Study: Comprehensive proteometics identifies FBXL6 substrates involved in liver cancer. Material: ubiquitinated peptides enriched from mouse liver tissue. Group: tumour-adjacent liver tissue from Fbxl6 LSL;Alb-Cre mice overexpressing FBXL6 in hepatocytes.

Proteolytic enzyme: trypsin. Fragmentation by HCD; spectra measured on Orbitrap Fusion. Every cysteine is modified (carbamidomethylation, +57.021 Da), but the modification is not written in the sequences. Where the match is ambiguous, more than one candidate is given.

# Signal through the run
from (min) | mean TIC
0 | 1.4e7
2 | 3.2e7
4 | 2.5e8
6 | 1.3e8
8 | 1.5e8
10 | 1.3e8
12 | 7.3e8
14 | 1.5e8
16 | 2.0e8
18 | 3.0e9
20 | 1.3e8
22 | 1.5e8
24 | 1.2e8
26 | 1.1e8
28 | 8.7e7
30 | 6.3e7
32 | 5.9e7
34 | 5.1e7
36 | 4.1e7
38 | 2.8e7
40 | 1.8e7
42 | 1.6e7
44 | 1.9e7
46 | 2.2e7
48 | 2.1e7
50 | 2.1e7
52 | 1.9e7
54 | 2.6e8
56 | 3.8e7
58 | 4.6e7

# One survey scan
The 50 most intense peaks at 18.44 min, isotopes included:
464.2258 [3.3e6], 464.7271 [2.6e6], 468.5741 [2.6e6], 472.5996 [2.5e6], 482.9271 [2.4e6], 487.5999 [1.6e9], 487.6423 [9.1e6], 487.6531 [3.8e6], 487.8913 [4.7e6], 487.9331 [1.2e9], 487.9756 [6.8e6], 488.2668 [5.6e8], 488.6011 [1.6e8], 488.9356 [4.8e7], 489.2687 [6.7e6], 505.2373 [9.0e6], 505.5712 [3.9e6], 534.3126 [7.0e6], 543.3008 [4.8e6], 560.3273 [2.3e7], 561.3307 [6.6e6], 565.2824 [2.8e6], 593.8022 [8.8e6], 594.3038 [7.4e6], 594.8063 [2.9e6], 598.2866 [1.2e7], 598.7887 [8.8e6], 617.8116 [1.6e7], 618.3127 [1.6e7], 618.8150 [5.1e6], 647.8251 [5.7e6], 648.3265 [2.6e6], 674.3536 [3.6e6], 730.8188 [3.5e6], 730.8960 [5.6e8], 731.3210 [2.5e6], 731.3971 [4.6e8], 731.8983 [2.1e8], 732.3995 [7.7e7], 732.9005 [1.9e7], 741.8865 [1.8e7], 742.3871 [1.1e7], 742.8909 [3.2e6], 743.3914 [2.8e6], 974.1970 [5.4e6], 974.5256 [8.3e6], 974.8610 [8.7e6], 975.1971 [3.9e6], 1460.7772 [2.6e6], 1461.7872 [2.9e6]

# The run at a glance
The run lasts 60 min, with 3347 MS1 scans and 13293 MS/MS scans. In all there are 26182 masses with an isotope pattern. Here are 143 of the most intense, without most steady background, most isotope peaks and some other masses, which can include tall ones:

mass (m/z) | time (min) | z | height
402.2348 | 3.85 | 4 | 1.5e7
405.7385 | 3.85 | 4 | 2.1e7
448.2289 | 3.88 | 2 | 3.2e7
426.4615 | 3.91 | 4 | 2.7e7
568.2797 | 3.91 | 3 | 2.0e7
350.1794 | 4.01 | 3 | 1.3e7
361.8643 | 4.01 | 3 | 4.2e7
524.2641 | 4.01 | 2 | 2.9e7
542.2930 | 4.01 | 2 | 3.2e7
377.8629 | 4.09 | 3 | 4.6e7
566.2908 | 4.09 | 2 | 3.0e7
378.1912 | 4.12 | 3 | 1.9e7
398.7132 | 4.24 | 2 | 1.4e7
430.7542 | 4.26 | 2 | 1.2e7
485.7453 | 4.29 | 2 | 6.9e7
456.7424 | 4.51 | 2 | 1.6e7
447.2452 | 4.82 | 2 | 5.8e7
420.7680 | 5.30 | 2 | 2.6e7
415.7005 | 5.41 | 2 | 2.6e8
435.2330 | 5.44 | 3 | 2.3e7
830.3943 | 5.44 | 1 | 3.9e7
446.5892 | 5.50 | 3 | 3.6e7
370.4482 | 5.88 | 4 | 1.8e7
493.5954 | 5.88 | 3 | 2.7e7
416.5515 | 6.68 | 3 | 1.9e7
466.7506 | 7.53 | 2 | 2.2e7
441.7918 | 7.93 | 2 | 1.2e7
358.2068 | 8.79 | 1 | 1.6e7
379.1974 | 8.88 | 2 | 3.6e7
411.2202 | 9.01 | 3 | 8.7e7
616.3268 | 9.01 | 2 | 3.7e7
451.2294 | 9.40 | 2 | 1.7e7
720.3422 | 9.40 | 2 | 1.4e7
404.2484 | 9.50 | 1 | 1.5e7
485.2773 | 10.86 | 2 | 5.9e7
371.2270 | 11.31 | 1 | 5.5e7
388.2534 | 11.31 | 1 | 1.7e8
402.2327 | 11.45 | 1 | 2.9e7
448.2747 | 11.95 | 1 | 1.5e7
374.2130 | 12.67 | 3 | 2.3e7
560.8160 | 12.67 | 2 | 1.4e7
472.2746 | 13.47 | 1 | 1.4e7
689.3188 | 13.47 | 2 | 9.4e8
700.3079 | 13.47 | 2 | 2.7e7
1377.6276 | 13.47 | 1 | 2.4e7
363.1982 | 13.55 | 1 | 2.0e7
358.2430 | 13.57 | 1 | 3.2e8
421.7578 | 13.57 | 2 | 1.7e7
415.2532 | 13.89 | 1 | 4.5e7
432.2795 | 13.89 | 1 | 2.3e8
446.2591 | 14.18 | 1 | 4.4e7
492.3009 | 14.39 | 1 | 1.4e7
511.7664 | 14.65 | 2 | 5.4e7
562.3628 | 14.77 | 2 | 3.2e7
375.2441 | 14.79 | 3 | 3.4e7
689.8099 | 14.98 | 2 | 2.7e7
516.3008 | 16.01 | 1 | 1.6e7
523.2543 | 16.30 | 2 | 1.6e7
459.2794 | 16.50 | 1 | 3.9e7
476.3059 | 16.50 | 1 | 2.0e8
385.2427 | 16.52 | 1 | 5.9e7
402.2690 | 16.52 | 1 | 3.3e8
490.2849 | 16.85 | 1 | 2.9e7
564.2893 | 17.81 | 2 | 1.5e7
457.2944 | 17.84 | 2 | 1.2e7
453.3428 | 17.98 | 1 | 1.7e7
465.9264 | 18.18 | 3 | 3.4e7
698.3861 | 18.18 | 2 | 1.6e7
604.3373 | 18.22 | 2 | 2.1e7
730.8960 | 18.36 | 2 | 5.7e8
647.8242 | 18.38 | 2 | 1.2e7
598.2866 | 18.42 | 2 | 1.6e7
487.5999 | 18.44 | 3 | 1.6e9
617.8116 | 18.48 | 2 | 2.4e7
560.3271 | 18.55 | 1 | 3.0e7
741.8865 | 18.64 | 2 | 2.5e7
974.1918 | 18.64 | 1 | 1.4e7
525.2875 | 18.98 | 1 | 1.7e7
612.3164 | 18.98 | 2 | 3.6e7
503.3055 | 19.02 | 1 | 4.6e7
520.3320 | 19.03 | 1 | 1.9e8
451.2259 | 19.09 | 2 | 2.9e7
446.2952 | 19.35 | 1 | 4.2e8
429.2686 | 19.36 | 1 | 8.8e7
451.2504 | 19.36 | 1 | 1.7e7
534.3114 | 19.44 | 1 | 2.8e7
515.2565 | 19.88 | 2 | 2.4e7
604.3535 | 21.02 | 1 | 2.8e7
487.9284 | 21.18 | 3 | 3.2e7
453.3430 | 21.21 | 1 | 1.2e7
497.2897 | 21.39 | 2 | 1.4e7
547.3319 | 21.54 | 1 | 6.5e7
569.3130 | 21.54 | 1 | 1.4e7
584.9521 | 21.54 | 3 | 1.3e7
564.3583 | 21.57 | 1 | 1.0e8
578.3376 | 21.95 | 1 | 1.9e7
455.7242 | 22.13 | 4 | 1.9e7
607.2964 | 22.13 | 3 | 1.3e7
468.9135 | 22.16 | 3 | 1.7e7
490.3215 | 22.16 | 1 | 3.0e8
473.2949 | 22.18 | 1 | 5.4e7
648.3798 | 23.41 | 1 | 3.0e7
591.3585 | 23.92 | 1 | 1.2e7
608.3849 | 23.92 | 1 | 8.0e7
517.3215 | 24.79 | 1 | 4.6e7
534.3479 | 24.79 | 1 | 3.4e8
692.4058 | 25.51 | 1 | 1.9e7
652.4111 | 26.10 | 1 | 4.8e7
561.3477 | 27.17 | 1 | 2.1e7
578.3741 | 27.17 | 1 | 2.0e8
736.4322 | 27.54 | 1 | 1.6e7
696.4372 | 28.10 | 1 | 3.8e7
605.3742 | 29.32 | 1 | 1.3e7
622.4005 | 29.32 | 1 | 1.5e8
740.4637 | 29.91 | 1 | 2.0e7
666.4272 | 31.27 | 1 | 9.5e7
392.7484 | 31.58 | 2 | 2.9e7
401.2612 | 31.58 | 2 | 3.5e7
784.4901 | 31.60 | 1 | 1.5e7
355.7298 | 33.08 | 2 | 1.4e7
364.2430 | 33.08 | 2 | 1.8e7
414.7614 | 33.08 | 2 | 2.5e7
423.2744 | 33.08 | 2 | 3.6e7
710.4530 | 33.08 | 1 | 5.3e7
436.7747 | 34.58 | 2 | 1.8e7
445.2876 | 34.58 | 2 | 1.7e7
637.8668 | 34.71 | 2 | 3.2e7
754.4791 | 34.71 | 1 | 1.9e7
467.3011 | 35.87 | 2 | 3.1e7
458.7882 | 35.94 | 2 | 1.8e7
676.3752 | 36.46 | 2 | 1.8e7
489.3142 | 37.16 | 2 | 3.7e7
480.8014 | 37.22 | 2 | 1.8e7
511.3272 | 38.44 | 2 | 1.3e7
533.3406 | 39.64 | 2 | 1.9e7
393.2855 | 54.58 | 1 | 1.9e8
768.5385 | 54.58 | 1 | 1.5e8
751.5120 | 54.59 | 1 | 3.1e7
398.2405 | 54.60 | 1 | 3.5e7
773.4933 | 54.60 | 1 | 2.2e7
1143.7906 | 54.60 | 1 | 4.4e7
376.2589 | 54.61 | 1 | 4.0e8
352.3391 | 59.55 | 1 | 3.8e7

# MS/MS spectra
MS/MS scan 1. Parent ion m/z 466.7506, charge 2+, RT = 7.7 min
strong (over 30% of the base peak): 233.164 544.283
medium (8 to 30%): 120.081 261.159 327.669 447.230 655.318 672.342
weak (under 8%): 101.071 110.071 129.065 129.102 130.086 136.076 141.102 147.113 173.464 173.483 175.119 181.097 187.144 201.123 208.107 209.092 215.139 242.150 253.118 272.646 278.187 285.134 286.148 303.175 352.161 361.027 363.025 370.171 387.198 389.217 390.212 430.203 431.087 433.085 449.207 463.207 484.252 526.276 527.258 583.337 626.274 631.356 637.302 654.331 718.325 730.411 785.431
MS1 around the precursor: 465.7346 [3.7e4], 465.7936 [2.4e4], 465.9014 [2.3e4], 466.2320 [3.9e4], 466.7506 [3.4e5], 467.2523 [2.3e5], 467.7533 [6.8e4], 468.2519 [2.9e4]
Peak annotations:
  175.119 y1
  303.175 y2
  390.212 y3
  447.230 y4
  544.283 y5
  272.646 y5++
  672.342 y6
  785.431 y7
  261.159 b2
  389.217 b3
  286.148 y2-NH3
  430.203 y4-NH3
  527.258 y5-NH3
  654.331 y6-H2O
  655.318 y6-NH3
  327.669 y6-H2O++
  233.164 a2
  242.150 int. LQ
  370.171 int. QPGS
  101.071 imm Q
  120.081 imm F
Top candidate: FLQPGSQR
Chance of being right: 99%
From: Glutathione S-transferase A3 (Gsta3, P30115) (or a close relative)

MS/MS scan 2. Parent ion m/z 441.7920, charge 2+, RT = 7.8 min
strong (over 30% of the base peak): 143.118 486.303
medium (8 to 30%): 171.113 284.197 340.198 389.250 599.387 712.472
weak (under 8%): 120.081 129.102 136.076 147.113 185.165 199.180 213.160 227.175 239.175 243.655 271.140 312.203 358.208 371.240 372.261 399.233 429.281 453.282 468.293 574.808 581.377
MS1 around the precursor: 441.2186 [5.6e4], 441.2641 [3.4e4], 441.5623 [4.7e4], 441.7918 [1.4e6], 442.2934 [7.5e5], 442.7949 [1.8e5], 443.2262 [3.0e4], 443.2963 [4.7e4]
Peak annotations:
  147.113 y1
  389.250 y2
  486.303 y3
  599.387 y4
  712.472 y5
  171.113 b2
  284.197 b3
  129.102 y1-H2O
  371.240 y2-H2O
  468.293 y3-H2O
  581.377 y4-H2O
  143.118 a2
  185.165 int. VL-CO
  199.180 int. LL-CO
  213.160 int. VL
  227.175 int. LL
  312.203 int. PK(+114.04)-CO
  340.198 int. PK(+114.04)
  453.282 int. LPK(+114.04)
Top candidate: AVLLPK(+114.04)K
Chance of being right: 99%
From: Histone H2A type 1-F (Hist1h2af, Q8CGP5) (or a close relative)

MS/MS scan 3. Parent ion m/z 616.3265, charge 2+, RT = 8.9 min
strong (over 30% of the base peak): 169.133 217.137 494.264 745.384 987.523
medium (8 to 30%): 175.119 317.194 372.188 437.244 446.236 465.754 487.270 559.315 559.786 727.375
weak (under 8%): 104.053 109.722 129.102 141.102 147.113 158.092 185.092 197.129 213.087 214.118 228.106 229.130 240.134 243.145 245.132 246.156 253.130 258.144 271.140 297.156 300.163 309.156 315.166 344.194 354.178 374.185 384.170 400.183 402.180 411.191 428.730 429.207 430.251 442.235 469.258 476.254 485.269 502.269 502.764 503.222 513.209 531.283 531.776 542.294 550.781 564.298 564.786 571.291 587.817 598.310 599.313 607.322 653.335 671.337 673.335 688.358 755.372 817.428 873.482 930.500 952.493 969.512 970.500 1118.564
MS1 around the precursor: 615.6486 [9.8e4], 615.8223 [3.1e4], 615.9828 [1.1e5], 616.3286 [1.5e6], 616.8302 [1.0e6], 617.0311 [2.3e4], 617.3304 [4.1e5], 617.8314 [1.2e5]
Peak annotations:
  175.119 y1
  246.156 y2
  317.194 y3
  446.236 y4
  559.315 y5
  745.384 y7
  987.523 y8
  494.264 y8++
  1118.564 y9
  559.786 y9++
  245.132 b2
  487.270 b3
  673.335 b5
  158.092 y1-NH3
  229.130 y2-NH3
  300.163 y3-NH3
  429.207 y4-NH3
  542.294 y5-NH3
  599.313 y6-NH3
  727.375 y7-H2O
  969.512 y8-H2O
  970.500 y8-NH3
  550.781 y9-H2O++
  469.258 b3-H2O
  217.137 a2
  607.322 p-H2O++
  344.194 int. K(+114.04)E-CO
  354.178 int. K(+114.04)E-H2O
  372.188 int. K(+114.04)E
  374.185 int. MK(+114.04)
  104.053 imm M
Top candidate: LMK(+114.04)EGLEAAR
Chance of being right: 98%
From: Betaine--homocysteine S-methyltransferase 1 (Bhmt, O35490)

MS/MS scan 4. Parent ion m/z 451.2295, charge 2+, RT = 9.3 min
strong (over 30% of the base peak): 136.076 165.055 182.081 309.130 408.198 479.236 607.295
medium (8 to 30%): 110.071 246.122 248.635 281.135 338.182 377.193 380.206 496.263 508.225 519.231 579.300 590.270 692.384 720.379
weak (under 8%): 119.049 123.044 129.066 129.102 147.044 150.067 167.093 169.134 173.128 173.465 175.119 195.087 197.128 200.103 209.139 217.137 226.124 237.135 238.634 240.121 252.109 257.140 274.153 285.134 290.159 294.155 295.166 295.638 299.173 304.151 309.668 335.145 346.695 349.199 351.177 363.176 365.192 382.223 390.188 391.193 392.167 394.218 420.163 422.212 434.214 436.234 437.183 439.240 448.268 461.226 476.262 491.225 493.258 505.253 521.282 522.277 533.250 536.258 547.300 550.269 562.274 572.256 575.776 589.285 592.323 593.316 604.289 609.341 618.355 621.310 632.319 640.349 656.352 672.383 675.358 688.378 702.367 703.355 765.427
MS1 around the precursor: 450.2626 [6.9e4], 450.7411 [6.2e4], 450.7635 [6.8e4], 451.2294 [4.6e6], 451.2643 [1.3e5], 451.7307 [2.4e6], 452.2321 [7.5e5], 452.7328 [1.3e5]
Peak annotations:
  182.081 y1
  295.166 y2
  309.130 b4
  408.198 b5
  479.236 b6
  240.121 b6++
  607.295 b7
  304.151 b7++
  720.379 b8
  390.188 b5-H2O
  461.226 b6-H2O
  589.285 b7-H2O
  590.270 b7-NH3
  295.638 b7-NH3++
  702.367 b8-H2O
  703.355 b8-NH3
  281.135 a4
  380.206 a5
  579.300 a7
  692.384 a8
  167.093 int. GH-CO
  195.087 int. GH
  200.103 int. AQ
  209.139 int. HV-CO
  237.135 int. HV
  252.109 int. GGH
  294.155 int. GHV
  299.173 int. VAQ
  351.177 int. GGHV
  365.192 int. GHVA
  436.234 int. HVAQ
  110.071 imm H
  136.076 imm Y
Top candidate: GGGHVAQIY
Chance of being right: 98%
From: Small ribosomal subunit protein uS9 (Rps16, P14131)

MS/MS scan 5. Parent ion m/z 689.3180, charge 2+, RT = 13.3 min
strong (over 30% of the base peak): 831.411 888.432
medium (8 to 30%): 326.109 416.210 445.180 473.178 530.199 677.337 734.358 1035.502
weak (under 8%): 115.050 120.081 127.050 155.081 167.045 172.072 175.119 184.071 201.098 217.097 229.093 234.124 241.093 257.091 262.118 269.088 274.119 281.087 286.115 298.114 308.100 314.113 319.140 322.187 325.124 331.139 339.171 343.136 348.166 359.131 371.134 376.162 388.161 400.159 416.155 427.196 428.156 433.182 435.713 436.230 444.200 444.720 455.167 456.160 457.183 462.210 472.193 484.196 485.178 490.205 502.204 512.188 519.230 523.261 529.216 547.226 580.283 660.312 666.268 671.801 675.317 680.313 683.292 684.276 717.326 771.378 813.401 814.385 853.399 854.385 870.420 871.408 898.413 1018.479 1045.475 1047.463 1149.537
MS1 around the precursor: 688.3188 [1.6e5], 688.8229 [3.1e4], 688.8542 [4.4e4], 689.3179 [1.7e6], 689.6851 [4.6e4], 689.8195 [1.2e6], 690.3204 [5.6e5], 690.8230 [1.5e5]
Peak annotations:
  175.119 y1
  322.187 y2
  436.230 y3
  523.261 y4
  580.283 y5
  677.337 y6
  734.358 y7
  831.411 y8
  416.210 y8++
  888.432 y9
  444.720 y9++
  1035.502 y10
  1149.537 y11
  115.050 b2
  172.072 b3
  229.093 b4
  343.136 b5
  490.205 b6
  547.226 b7
  660.312 y6-NH3
  717.326 y7-NH3
  813.401 y8-H2O
  814.385 y8-NH3
  870.420 y9-H2O
  871.408 y9-NH3
  435.713 y9-H2O++
  1018.479 y10-NH3
  325.124 b5-H2O
  326.109 b5-NH3
  472.193 b6-H2O
  473.178 b6-NH3
  529.216 b7-H2O
  530.199 b7-NH3
  683.292 b9-H2O
  684.276 b9-NH3
  201.098 a4
  462.210 a6
  519.230 a7
  680.313 p-H2O++
  155.081 int. GP
  234.124 int. NF-CO
  262.118 int. NF
  286.115 int. GGGN
  319.140 int. GNF
  376.162 int. GGNF
  120.081 imm F
Top candidate: GGGGNFGPGPGSNFR
Chance of being right: 99%
From: Heterogeneous nuclear ribonucleoproteins A2/B1 (Hnrnpa2b1, O88569)

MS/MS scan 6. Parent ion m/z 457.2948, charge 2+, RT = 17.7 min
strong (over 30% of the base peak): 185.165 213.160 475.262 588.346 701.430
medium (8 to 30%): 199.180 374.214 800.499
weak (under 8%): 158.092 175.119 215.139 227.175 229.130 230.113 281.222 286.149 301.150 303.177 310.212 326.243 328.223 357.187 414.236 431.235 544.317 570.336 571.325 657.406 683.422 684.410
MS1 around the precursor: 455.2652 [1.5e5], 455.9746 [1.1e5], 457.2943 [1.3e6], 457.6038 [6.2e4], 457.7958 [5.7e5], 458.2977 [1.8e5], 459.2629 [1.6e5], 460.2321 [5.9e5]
Peak annotations:
  175.119 y1
  303.177 y3
  374.214 y4
  475.262 y5
  588.346 y6
  701.430 y7
  800.499 y8
  213.160 b2
  326.243 b3
  158.092 y1-NH3
  229.130 y2-NH3
  286.149 y3-NH3
  357.187 y4-NH3
  570.336 y6-H2O
  571.325 y6-NH3
  683.422 y7-H2O
  684.410 y7-NH3
  185.165 a2
  199.180 int. II-CO
  215.139 int. IT
  227.175 int. II
  230.113 int. TAG
  301.150 int. TAGA
  310.212 int. IIT-H2O
  328.223 int. IIT
Top candidate: LVIITAGAR
Chance of being right: 99%
From: L-lactate dehydrogenase A chain (Ldha, P06151) (or a close relative)

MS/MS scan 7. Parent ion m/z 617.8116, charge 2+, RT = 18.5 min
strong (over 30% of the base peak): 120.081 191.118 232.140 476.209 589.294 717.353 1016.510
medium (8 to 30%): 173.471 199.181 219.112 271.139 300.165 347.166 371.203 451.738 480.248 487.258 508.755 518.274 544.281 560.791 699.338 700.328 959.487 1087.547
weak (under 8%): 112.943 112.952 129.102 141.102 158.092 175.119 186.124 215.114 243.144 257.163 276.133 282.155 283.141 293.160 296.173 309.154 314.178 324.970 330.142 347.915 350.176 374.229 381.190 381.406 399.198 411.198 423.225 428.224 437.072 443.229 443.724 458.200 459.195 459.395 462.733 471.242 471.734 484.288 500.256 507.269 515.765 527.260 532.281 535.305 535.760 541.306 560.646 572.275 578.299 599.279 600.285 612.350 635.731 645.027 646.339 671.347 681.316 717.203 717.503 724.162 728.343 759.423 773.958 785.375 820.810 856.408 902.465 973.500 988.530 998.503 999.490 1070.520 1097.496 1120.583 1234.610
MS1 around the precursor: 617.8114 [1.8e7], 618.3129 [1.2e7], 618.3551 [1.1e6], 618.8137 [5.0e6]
Peak annotations:
  175.119 y1
  232.140 y2
  347.166 y3
  476.209 y4
  589.294 y5
  717.353 y6
  959.487 y7
  480.248 y7++
  1016.510 y8
  508.755 y8++
  1087.547 y9
  544.281 y9++
  219.112 b2
  276.133 b3
  518.274 b4
  759.423 b6
  158.092 y1-NH3
  215.114 y2-NH3
  330.142 y3-NH3
  458.200 y4-H2O
  699.338 y6-H2O
  700.328 y6-NH3
  350.176 y6-H2O++
  471.242 y7-H2O++
  471.734 y7-NH3++
  998.503 y8-H2O
  999.490 y8-NH3
  1070.520 y9-NH3
  535.760 y9-NH3++
  500.256 b4-H2O
  371.203 b6-H2O++
  191.118 a2
  1234.610 p
  300.165 int. GK(+114.04)
  428.224 int. GK(+114.04)Q
  484.288 int. K(+114.04)QL
  541.306 int. GK(+114.04)QL
  120.081 imm F
Top candidate: FAGK(+114.04)QLEDGR
Chance of being right: 99%
From: Ubiquitin-ribosomal protein eS31 fusion protein (Rps27a, P62983) (or a close relative)

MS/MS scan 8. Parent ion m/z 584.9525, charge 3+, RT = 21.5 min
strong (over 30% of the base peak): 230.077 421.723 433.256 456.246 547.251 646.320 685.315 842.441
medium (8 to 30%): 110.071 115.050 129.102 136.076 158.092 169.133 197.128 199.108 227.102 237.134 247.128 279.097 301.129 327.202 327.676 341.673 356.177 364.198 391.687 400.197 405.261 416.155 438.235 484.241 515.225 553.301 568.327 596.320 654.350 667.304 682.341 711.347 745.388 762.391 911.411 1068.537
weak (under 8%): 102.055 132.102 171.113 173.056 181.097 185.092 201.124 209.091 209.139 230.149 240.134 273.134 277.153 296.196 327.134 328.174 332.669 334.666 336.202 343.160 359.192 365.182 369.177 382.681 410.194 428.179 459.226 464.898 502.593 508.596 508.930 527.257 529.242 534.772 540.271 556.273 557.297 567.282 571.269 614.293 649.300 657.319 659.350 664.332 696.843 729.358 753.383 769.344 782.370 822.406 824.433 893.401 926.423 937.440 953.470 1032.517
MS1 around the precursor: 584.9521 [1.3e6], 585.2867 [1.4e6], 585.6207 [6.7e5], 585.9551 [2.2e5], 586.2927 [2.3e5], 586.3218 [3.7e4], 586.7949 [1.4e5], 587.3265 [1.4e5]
Peak annotations:
  132.102 y1
  247.128 y2
  410.194 y3
  547.251 y4
  646.320 y5
  745.388 y6
  842.441 y7
  421.723 y7++
  1068.537 y9
  534.772 y9++
  762.391 y13++
  508.596 y13+++
  115.050 b2
  230.077 b3
  327.134 b4
  428.179 b5
  556.273 b6
  685.315 b7
  343.160 b7++
  782.370 b8
  391.687 b8++
  911.411 b9
  529.242 y4-H2O
  824.433 y7-H2O
  953.470 y8-H2O
  753.383 y13-H2O++
  667.304 b7-H2O
  382.681 b8-H2O++
  893.401 b9-H2O
  657.319 a7
  169.133 int. PV-CO
  171.113 int. PT-CO
  173.056 int. GD
  181.097 int. PT-H2O
  197.128 int. PV
  199.108 int. PT
  209.091 int. EP-H2O
  209.139 int. VH-CO
  227.102 int. EP
  230.149 int. TK
  237.134 int. VH
  273.134 int. HY-CO
  279.097 int. YD
  296.196 int. PVV
  301.129 int. HY
  327.202 int. PTK
  336.202 int. VVH
  359.192 int. TKE
  400.197 int. VHY
  416.155 int. HYD
  433.256 int. PVVH
  456.246 int. PTKE
  484.241 int. KEPE
  515.225 int. VHYD
  553.301 int. PTKEP
  596.320 int. PVVHY
  659.350 int. PEPVVH
  682.341 int. PTKEPE
  711.347 int. PVVHYD
  102.055 imm E
  110.071 imm H
  136.076 imm Y
  508.930 y13+++ 13C
Top candidate: GGDPTKEPEPVVHYDI
Chance of being right: 99%
From: NADH dehydrogenase [ubiquinone] 1 beta subcomplex subunit 8, mitochondrial (Ndufb8, Q9D6J5)

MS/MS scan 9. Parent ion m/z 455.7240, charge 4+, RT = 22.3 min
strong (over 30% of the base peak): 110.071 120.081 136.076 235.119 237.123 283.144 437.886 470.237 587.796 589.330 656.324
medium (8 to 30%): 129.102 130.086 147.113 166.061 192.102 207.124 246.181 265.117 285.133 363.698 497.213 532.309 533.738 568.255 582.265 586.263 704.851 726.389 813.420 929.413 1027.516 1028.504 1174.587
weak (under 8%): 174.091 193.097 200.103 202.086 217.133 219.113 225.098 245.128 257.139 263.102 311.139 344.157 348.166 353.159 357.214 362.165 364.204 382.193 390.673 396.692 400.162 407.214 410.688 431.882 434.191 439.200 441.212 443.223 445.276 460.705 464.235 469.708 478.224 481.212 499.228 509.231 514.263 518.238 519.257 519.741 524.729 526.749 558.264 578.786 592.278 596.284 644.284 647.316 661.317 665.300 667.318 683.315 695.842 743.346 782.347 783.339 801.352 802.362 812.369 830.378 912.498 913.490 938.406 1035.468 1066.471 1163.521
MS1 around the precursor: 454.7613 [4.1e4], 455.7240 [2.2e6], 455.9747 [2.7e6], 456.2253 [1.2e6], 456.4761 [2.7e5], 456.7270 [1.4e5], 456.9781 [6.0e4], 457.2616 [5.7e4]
Peak annotations:
  147.113 y1
  246.181 y2
  445.276 y4
  532.309 y5
  589.330 y6
  726.389 y7
  363.698 y7++
  813.420 y8
  407.214 y8++
  1027.516 y10
  514.263 y10++
  1174.587 y11
  587.796 y11++
  656.324 y12++
  437.886 y12+++
  704.851 y13++
  470.237 y13+++
  519.257 y14+++
  265.117 b2
  129.102 y1-H2O
  130.086 y1-NH3
  357.214 y3-NH3
  578.786 y11-H2O++
  647.316 y12-H2O++
  695.842 y13-H2O++
  237.123 a2
  200.103 int. AQ
  207.124 int. PH-CO
  217.133 int. FP-CO
  225.098 int. SH
  235.119 int. PH
  245.128 int. FP
  257.139 int. HF-CO
  263.102 int. FD
  283.144 int. YF-CO
  285.133 int. HF
  311.139 int. YF
  344.157 int. GSAQ
  353.159 int. HGSA
  400.162 int. HFD
  497.213 int. PHFD
  499.228 int. HFDV
  596.284 int. PHFDV
  683.315 int. PHFDVS
  110.071 imm H
  120.081 imm F
  136.076 imm Y
Top candidate: TYFPHFDVSHGSAQVK
Chance of being right: 99%
From: Hemoglobin subunit alpha (Hba, P01942) (or a close relative)

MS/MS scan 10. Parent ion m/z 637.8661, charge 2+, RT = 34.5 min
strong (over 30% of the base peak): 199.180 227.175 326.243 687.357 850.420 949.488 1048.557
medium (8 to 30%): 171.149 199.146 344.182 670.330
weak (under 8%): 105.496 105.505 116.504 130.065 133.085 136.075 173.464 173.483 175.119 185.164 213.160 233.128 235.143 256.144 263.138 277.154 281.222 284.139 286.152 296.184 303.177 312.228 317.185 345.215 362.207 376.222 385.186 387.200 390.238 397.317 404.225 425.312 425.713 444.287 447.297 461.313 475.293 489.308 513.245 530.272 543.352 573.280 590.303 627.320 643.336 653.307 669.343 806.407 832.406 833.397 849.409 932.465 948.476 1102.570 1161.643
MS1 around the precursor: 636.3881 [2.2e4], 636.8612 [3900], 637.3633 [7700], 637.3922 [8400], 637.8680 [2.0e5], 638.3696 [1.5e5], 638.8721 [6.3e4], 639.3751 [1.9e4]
Peak annotations:
  175.119 y1
  303.177 y2
  404.225 y3
  590.303 y4
  687.357 y5
  344.182 y5++
  850.420 y6
  425.713 y6++
  949.488 y7
  1048.557 y8
  1161.643 y9
  227.175 b2
  326.243 b3
  425.312 b4
  286.152 y2-NH3
  387.200 y3-NH3
  573.280 y4-NH3
  669.343 y5-H2O
  670.330 y5-NH3
  832.406 y6-H2O
  833.397 y6-NH3
  932.465 y7-NH3
  199.180 a2
  397.317 a4
  185.164 int. LV-CO
  213.160 int. LV
  235.143 int. VY-CO
  256.144 int. PW-CO
  263.138 int. VY
  284.139 int. PW
  312.228 int. LVV
  362.207 int. VVY
  385.186 int. PWT
  475.293 int. LVVY
  513.245 int. PWTQ
  136.075 imm Y
Top candidate: LLVVYPWTQR
Chance of being right: 99%
From: Beta-globin (Hbb-bs, A8DUK4) (or a close relative)

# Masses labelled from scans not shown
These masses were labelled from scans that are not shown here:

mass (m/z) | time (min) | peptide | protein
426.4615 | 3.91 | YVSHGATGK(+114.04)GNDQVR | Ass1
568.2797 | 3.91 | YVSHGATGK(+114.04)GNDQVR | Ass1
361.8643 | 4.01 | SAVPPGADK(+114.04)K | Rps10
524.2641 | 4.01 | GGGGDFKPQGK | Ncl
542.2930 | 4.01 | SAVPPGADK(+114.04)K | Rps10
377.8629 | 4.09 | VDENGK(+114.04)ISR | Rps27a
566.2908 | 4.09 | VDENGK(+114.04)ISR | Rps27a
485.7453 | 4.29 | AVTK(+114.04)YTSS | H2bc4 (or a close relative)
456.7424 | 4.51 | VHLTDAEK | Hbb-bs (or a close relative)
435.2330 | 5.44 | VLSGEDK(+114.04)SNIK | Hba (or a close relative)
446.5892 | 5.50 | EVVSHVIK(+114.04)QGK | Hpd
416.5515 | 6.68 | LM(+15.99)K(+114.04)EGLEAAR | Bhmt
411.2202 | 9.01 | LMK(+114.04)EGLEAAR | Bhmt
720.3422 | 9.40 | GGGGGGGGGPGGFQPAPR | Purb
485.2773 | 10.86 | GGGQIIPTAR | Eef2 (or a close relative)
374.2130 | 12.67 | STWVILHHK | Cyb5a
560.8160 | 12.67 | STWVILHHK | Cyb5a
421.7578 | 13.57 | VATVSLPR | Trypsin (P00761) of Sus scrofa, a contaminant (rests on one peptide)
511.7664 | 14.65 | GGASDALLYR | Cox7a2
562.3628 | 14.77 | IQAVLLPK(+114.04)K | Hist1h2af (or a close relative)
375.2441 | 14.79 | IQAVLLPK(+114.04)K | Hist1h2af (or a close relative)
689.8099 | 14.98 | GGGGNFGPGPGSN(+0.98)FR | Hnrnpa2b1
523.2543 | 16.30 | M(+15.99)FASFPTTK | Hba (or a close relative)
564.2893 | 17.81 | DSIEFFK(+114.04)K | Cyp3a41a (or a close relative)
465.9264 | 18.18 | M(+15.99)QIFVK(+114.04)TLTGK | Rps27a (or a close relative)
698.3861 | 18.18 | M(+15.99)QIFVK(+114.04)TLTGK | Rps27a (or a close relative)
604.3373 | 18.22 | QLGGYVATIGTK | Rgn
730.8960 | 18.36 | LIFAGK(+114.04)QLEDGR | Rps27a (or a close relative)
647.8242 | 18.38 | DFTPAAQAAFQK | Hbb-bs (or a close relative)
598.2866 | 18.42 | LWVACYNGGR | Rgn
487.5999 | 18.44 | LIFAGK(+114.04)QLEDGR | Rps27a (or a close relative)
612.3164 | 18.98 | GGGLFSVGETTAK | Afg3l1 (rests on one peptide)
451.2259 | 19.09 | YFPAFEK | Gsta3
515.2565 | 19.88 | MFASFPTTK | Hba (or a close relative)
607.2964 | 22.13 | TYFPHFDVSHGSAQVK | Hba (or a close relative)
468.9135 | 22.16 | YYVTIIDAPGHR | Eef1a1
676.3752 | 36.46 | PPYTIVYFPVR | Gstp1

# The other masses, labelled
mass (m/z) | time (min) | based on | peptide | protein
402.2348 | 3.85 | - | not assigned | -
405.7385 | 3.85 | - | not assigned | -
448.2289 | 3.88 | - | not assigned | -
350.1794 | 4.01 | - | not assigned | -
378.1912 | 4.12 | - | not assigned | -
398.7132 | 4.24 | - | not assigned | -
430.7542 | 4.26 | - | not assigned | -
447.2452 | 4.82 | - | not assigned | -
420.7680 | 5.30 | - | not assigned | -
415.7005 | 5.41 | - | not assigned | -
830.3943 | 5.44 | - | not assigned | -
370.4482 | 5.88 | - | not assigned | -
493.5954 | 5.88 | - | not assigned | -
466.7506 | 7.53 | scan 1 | FLQPGSQR | Gsta3 (or a close relative)
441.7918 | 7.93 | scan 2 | AVLLPK(+114.04)K | Hist1h2af (or a close relative)
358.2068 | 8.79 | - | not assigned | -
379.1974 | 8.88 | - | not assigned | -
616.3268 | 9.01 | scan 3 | LMK(+114.04)EGLEAAR | Bhmt
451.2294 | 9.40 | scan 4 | GGGHVAQIY | Rps16
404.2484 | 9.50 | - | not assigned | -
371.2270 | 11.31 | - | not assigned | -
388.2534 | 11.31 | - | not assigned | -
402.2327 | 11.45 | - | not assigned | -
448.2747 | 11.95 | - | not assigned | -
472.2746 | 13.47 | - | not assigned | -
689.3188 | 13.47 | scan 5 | GGGGNFGPGPGSNFR | Hnrnpa2b1
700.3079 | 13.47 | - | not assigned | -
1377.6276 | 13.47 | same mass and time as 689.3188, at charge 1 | GGGGNFGPGPGSNFR | Hnrnpa2b1
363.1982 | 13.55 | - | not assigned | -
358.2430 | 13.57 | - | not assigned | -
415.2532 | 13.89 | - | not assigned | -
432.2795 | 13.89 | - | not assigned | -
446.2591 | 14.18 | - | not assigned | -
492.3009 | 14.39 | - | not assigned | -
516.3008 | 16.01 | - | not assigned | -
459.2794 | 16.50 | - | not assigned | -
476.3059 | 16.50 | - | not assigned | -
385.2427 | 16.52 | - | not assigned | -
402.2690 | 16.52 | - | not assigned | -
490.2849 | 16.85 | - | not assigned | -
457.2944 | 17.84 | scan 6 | LVIITAGAR | Ldha (or a close relative)
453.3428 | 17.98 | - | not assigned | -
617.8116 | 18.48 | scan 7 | FAGK(+114.04)QLEDGR | Rps27a (or a close relative)
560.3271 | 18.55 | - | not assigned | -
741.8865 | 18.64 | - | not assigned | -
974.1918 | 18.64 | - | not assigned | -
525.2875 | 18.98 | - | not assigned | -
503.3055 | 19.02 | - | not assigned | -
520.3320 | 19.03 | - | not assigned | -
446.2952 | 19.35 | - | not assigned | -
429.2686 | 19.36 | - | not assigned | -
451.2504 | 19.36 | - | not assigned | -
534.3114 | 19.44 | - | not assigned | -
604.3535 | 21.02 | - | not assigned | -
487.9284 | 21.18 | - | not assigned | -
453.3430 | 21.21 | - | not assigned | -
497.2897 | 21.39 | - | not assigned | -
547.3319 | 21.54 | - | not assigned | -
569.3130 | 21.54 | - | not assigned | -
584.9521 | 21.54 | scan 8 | GGDPTKEPEPVVHYDI | Ndufb8
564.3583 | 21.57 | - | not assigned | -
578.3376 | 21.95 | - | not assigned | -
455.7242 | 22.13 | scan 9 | TYFPHFDVSHGSAQVK | Hba (or a close relative)
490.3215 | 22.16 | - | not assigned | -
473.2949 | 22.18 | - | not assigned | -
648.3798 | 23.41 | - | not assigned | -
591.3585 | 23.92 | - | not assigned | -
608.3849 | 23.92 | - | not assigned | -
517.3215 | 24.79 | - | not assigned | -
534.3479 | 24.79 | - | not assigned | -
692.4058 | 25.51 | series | probably a PEG-type polymer or detergent, one of a series 44.026 Da apart in neutral mass | -
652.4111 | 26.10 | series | probably a PEG-type polymer or detergent, one of a series 44.026 Da apart in neutral mass | -
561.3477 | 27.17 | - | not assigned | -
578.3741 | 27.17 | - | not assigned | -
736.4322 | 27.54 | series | probably a PEG-type polymer or detergent, one of a series 44.026 Da apart in neutral mass | -
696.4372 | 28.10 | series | probably a PEG-type polymer or detergent, one of a series 44.026 Da apart in neutral mass | -
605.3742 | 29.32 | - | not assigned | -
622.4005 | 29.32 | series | probably a PEG-type polymer or detergent, one of a series 44.026 Da apart in neutral mass | -
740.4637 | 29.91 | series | probably a PEG-type polymer or detergent, one of a series 44.026 Da apart in neutral mass | -
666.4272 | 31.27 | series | probably a PEG-type polymer or detergent, one of a series 44.026 Da apart in neutral mass | -
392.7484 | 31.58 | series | probably a PEG-type polymer or detergent, one of a series 44.026 Da apart in neutral mass | -
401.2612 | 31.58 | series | probably a PEG-type polymer or detergent, one of a series 44.026 Da apart in neutral mass | -
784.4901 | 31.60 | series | probably a PEG-type polymer or detergent, one of a series 44.026 Da apart in neutral mass | -
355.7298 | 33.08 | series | probably a PEG-type polymer or detergent, one of a series 44.026 Da apart in neutral mass | -
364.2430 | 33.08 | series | probably a PEG-type polymer or detergent, one of a series 44.026 Da apart in neutral mass | -
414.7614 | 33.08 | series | probably a PEG-type polymer or detergent, one of a series 44.026 Da apart in neutral mass | -
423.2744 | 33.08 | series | probably a PEG-type polymer or detergent, one of a series 44.026 Da apart in neutral mass | -
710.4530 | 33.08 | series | probably a PEG-type polymer or detergent, one of a series 44.026 Da apart in neutral mass | -
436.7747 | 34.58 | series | probably a PEG-type polymer or detergent, one of a series 44.026 Da apart in neutral mass | -
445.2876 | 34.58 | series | probably a PEG-type polymer or detergent, one of a series 44.026 Da apart in neutral mass | -
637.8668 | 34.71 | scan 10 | LLVVYPWTQR | Hbb-bs (or a close relative)
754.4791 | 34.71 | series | probably a PEG-type polymer or detergent, one of a series 44.026 Da apart in neutral mass | -
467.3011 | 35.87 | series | probably a PEG-type polymer or detergent, one of a series 44.026 Da apart in neutral mass | -
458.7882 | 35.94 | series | probably a PEG-type polymer or detergent, one of a series 44.026 Da apart in neutral mass | -
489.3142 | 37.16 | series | probably a PEG-type polymer or detergent, one of a series 44.026 Da apart in neutral mass | -
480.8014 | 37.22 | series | probably a PEG-type polymer or detergent, one of a series 44.026 Da apart in neutral mass | -
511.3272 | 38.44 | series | probably a PEG-type polymer or detergent, one of a series 44.026 Da apart in neutral mass | -
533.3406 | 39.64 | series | probably a PEG-type polymer or detergent, one of a series 44.026 Da apart in neutral mass | -
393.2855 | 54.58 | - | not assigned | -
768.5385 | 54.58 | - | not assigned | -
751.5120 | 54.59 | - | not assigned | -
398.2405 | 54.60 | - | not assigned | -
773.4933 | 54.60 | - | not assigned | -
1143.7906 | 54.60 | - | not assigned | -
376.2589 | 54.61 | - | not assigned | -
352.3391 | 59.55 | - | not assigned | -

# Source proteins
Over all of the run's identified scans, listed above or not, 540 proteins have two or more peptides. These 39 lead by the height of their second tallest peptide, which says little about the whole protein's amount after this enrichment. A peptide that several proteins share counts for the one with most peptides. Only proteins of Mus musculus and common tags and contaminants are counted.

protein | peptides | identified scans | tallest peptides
Histone H2B type 1-C/E/G (H2bc4, Q6ZWY9) (or a close relative) | 12 | 27 | 6.9e7 6.7e7 1.0e7
Ubiquitin-ribosomal protein eS31 fusion protein (Rps27a, P62983) | 22 | 350 | 1.6e9 4.6e7 3.4e7
Hemoglobin subunit alpha (Hba, P01942) | 7 | 25 | 2.4e7 2.3e7 1.9e7
Glutathione S-transferase A3 (Gsta3, P30115) | 14 | 27 | 2.9e7 2.2e7 3.9e6
Beta-globin (Hbb-bs, A8DUK4) | 14 | 45 | 3.2e7 1.6e7 1.2e7
Regucalcin (Rgn, Q64374) | 14 | 23 | 2.1e7 1.6e7 3.0e6
Histone H2A type 1-F (Hist1h2af, Q8CGP5) (or a close relative) | 6 | 15 | 3.4e7 1.5e7 1.2e7
Argininosuccinate synthase (Ass1, P16460) | 27 | 52 | 2.7e7 1.2e7 8.0e6
Cytochrome b5 (Cyb5a, P56395) | 8 | 17 | 2.3e7 1.2e7 4.0e6
Carbamoyl-phosphate synthase [ammonia], mitochondrial (Cps1, Q8C196) | 80 | 126 | 1.1e7 1.1e7 1.0e7
Betaine--homocysteine S-methyltransferase 1 (Bhmt, O35490) | 22 | 41 | 8.7e7 1.1e7 8.1e6
L-lactate dehydrogenase A chain (Ldha, P06151) | 8 | 14 | 1.2e7 1.0e7 1.5e6
3-ketoacyl-CoA thiolase, mitochondrial (Acaa2, Q8BWT1) | 16 | 20 | 1.1e7 9.8e6 5.6e6
Solute carrier organic anion transporter family member 2B1 (Slco2b1, Q8BXB6) | 9 | 21 | 1.0e7 9.7e6 9.1e6
Glutathione S-transferase Mu 1 (Gstm1, P10649) | 18 | 36 | 1.1e7 9.5e6 5.1e6
Glutathione S-transferase P 1 (Gstp1, P19157) | 14 | 39 | 1.8e7 7.0e6 6.2e6
Albumin (Alb, P07724) | 23 | 28 | 7.6e6 6.6e6 5.3e6
Transcriptional regulator protein Pur-beta (Purb, O35295) | 2 | 6 | 1.4e7 6.3e6
Cytochrome P450 2A4 (Cyp2a4, P15392) | 22 | 39 | 8.5e6 6.2e6 2.6e6
Fructose-bisphosphate aldolase B (Aldob, Q91Y97) | 17 | 24 | 7.2e6 6.1e6 5.2e6
10 kDa heat shock protein, mitochondrial (Hspe1, Q64433) | 7 | 11 | 7.1e6 5.7e6 2.1e6
Heterogeneous nuclear ribonucleoproteins A2/B1 (Hnrnpa2b1, O88569) | 12 | 163 | 9.4e8 5.5e6 3.5e6
Elongation factor 1-alpha 1 (Eef1a1, P10126) | 12 | 20 | 1.7e7 5.5e6 5.3e6
Calreticulin (Calr, P14211) | 12 | 16 | 9.9e6 5.4e6 2.3e6
Glutamate dehydrogenase 1, mitochondrial (Glud1, P26443) | 16 | 27 | 6.1e6 5.3e6 4.3e6
Actin, cytoplasmic 2 (Actg1, P63260) (or a close relative) | 15 | 33 | 1.1e7 5.2e6 4.9e6
Peroxiredoxin-1 (Prdx1, P35700) | 15 | 23 | 6.2e6 5.2e6 3.0e6
Carboxylesterase 1D (Ces1d, Q8VCT4) | 10 | 18 | 7.6e6 5.2e6 1.9e6
Aldehyde dehydrogenase, mitochondrial (Aldh2, P47738) | 13 | 17 | 9.0e6 5.2e6 4.0e6
S-adenosylmethionine synthase isoform type-1 (Mat1a, Q91X83) | 16 | 25 | 5.7e6 5.0e6 3.2e6
Hydroxymethylglutaryl-CoA synthase, mitochondrial (Hmgcs2, P54869) | 14 | 24 | 7.5e6 4.9e6 2.1e6
Cytochrome P450 3A41 (Cyp3a41a, Q9JMA7) | 17 | 34 | 1.5e7 4.8e6 1.3e6
Cytochrome P450 2D10 (Cyp2d10, P24456) | 8 | 11 | 6.3e6 4.8e6 1.1e6
Arginase-1 (Arg1, Q61176) | 12 | 17 | 4.8e6 4.7e6 1.4e6
Heat shock cognate 71 kDa protein (Hspa8, P63017) | 28 | 45 | 1.5e7 4.6e6 3.6e6
Alcohol dehydrogenase 1 (Adh1, P00329) | 19 | 30 | 6.7e6 4.6e6 4.2e6
14-3-3 protein beta/alpha (Ywhab, Q9CQV8) | 6 | 8 | 8.2e6 4.6e6 5.9e5
Small ribosomal subunit protein eS10 (Rps10, P63325) | 4 | 7 | 4.2e7 4.3e6 2.3e6
4-hydroxyphenylpyruvate dioxygenase (Hpd, P49429) | 16 | 22 | 3.6e7 4.2e6 2.7e6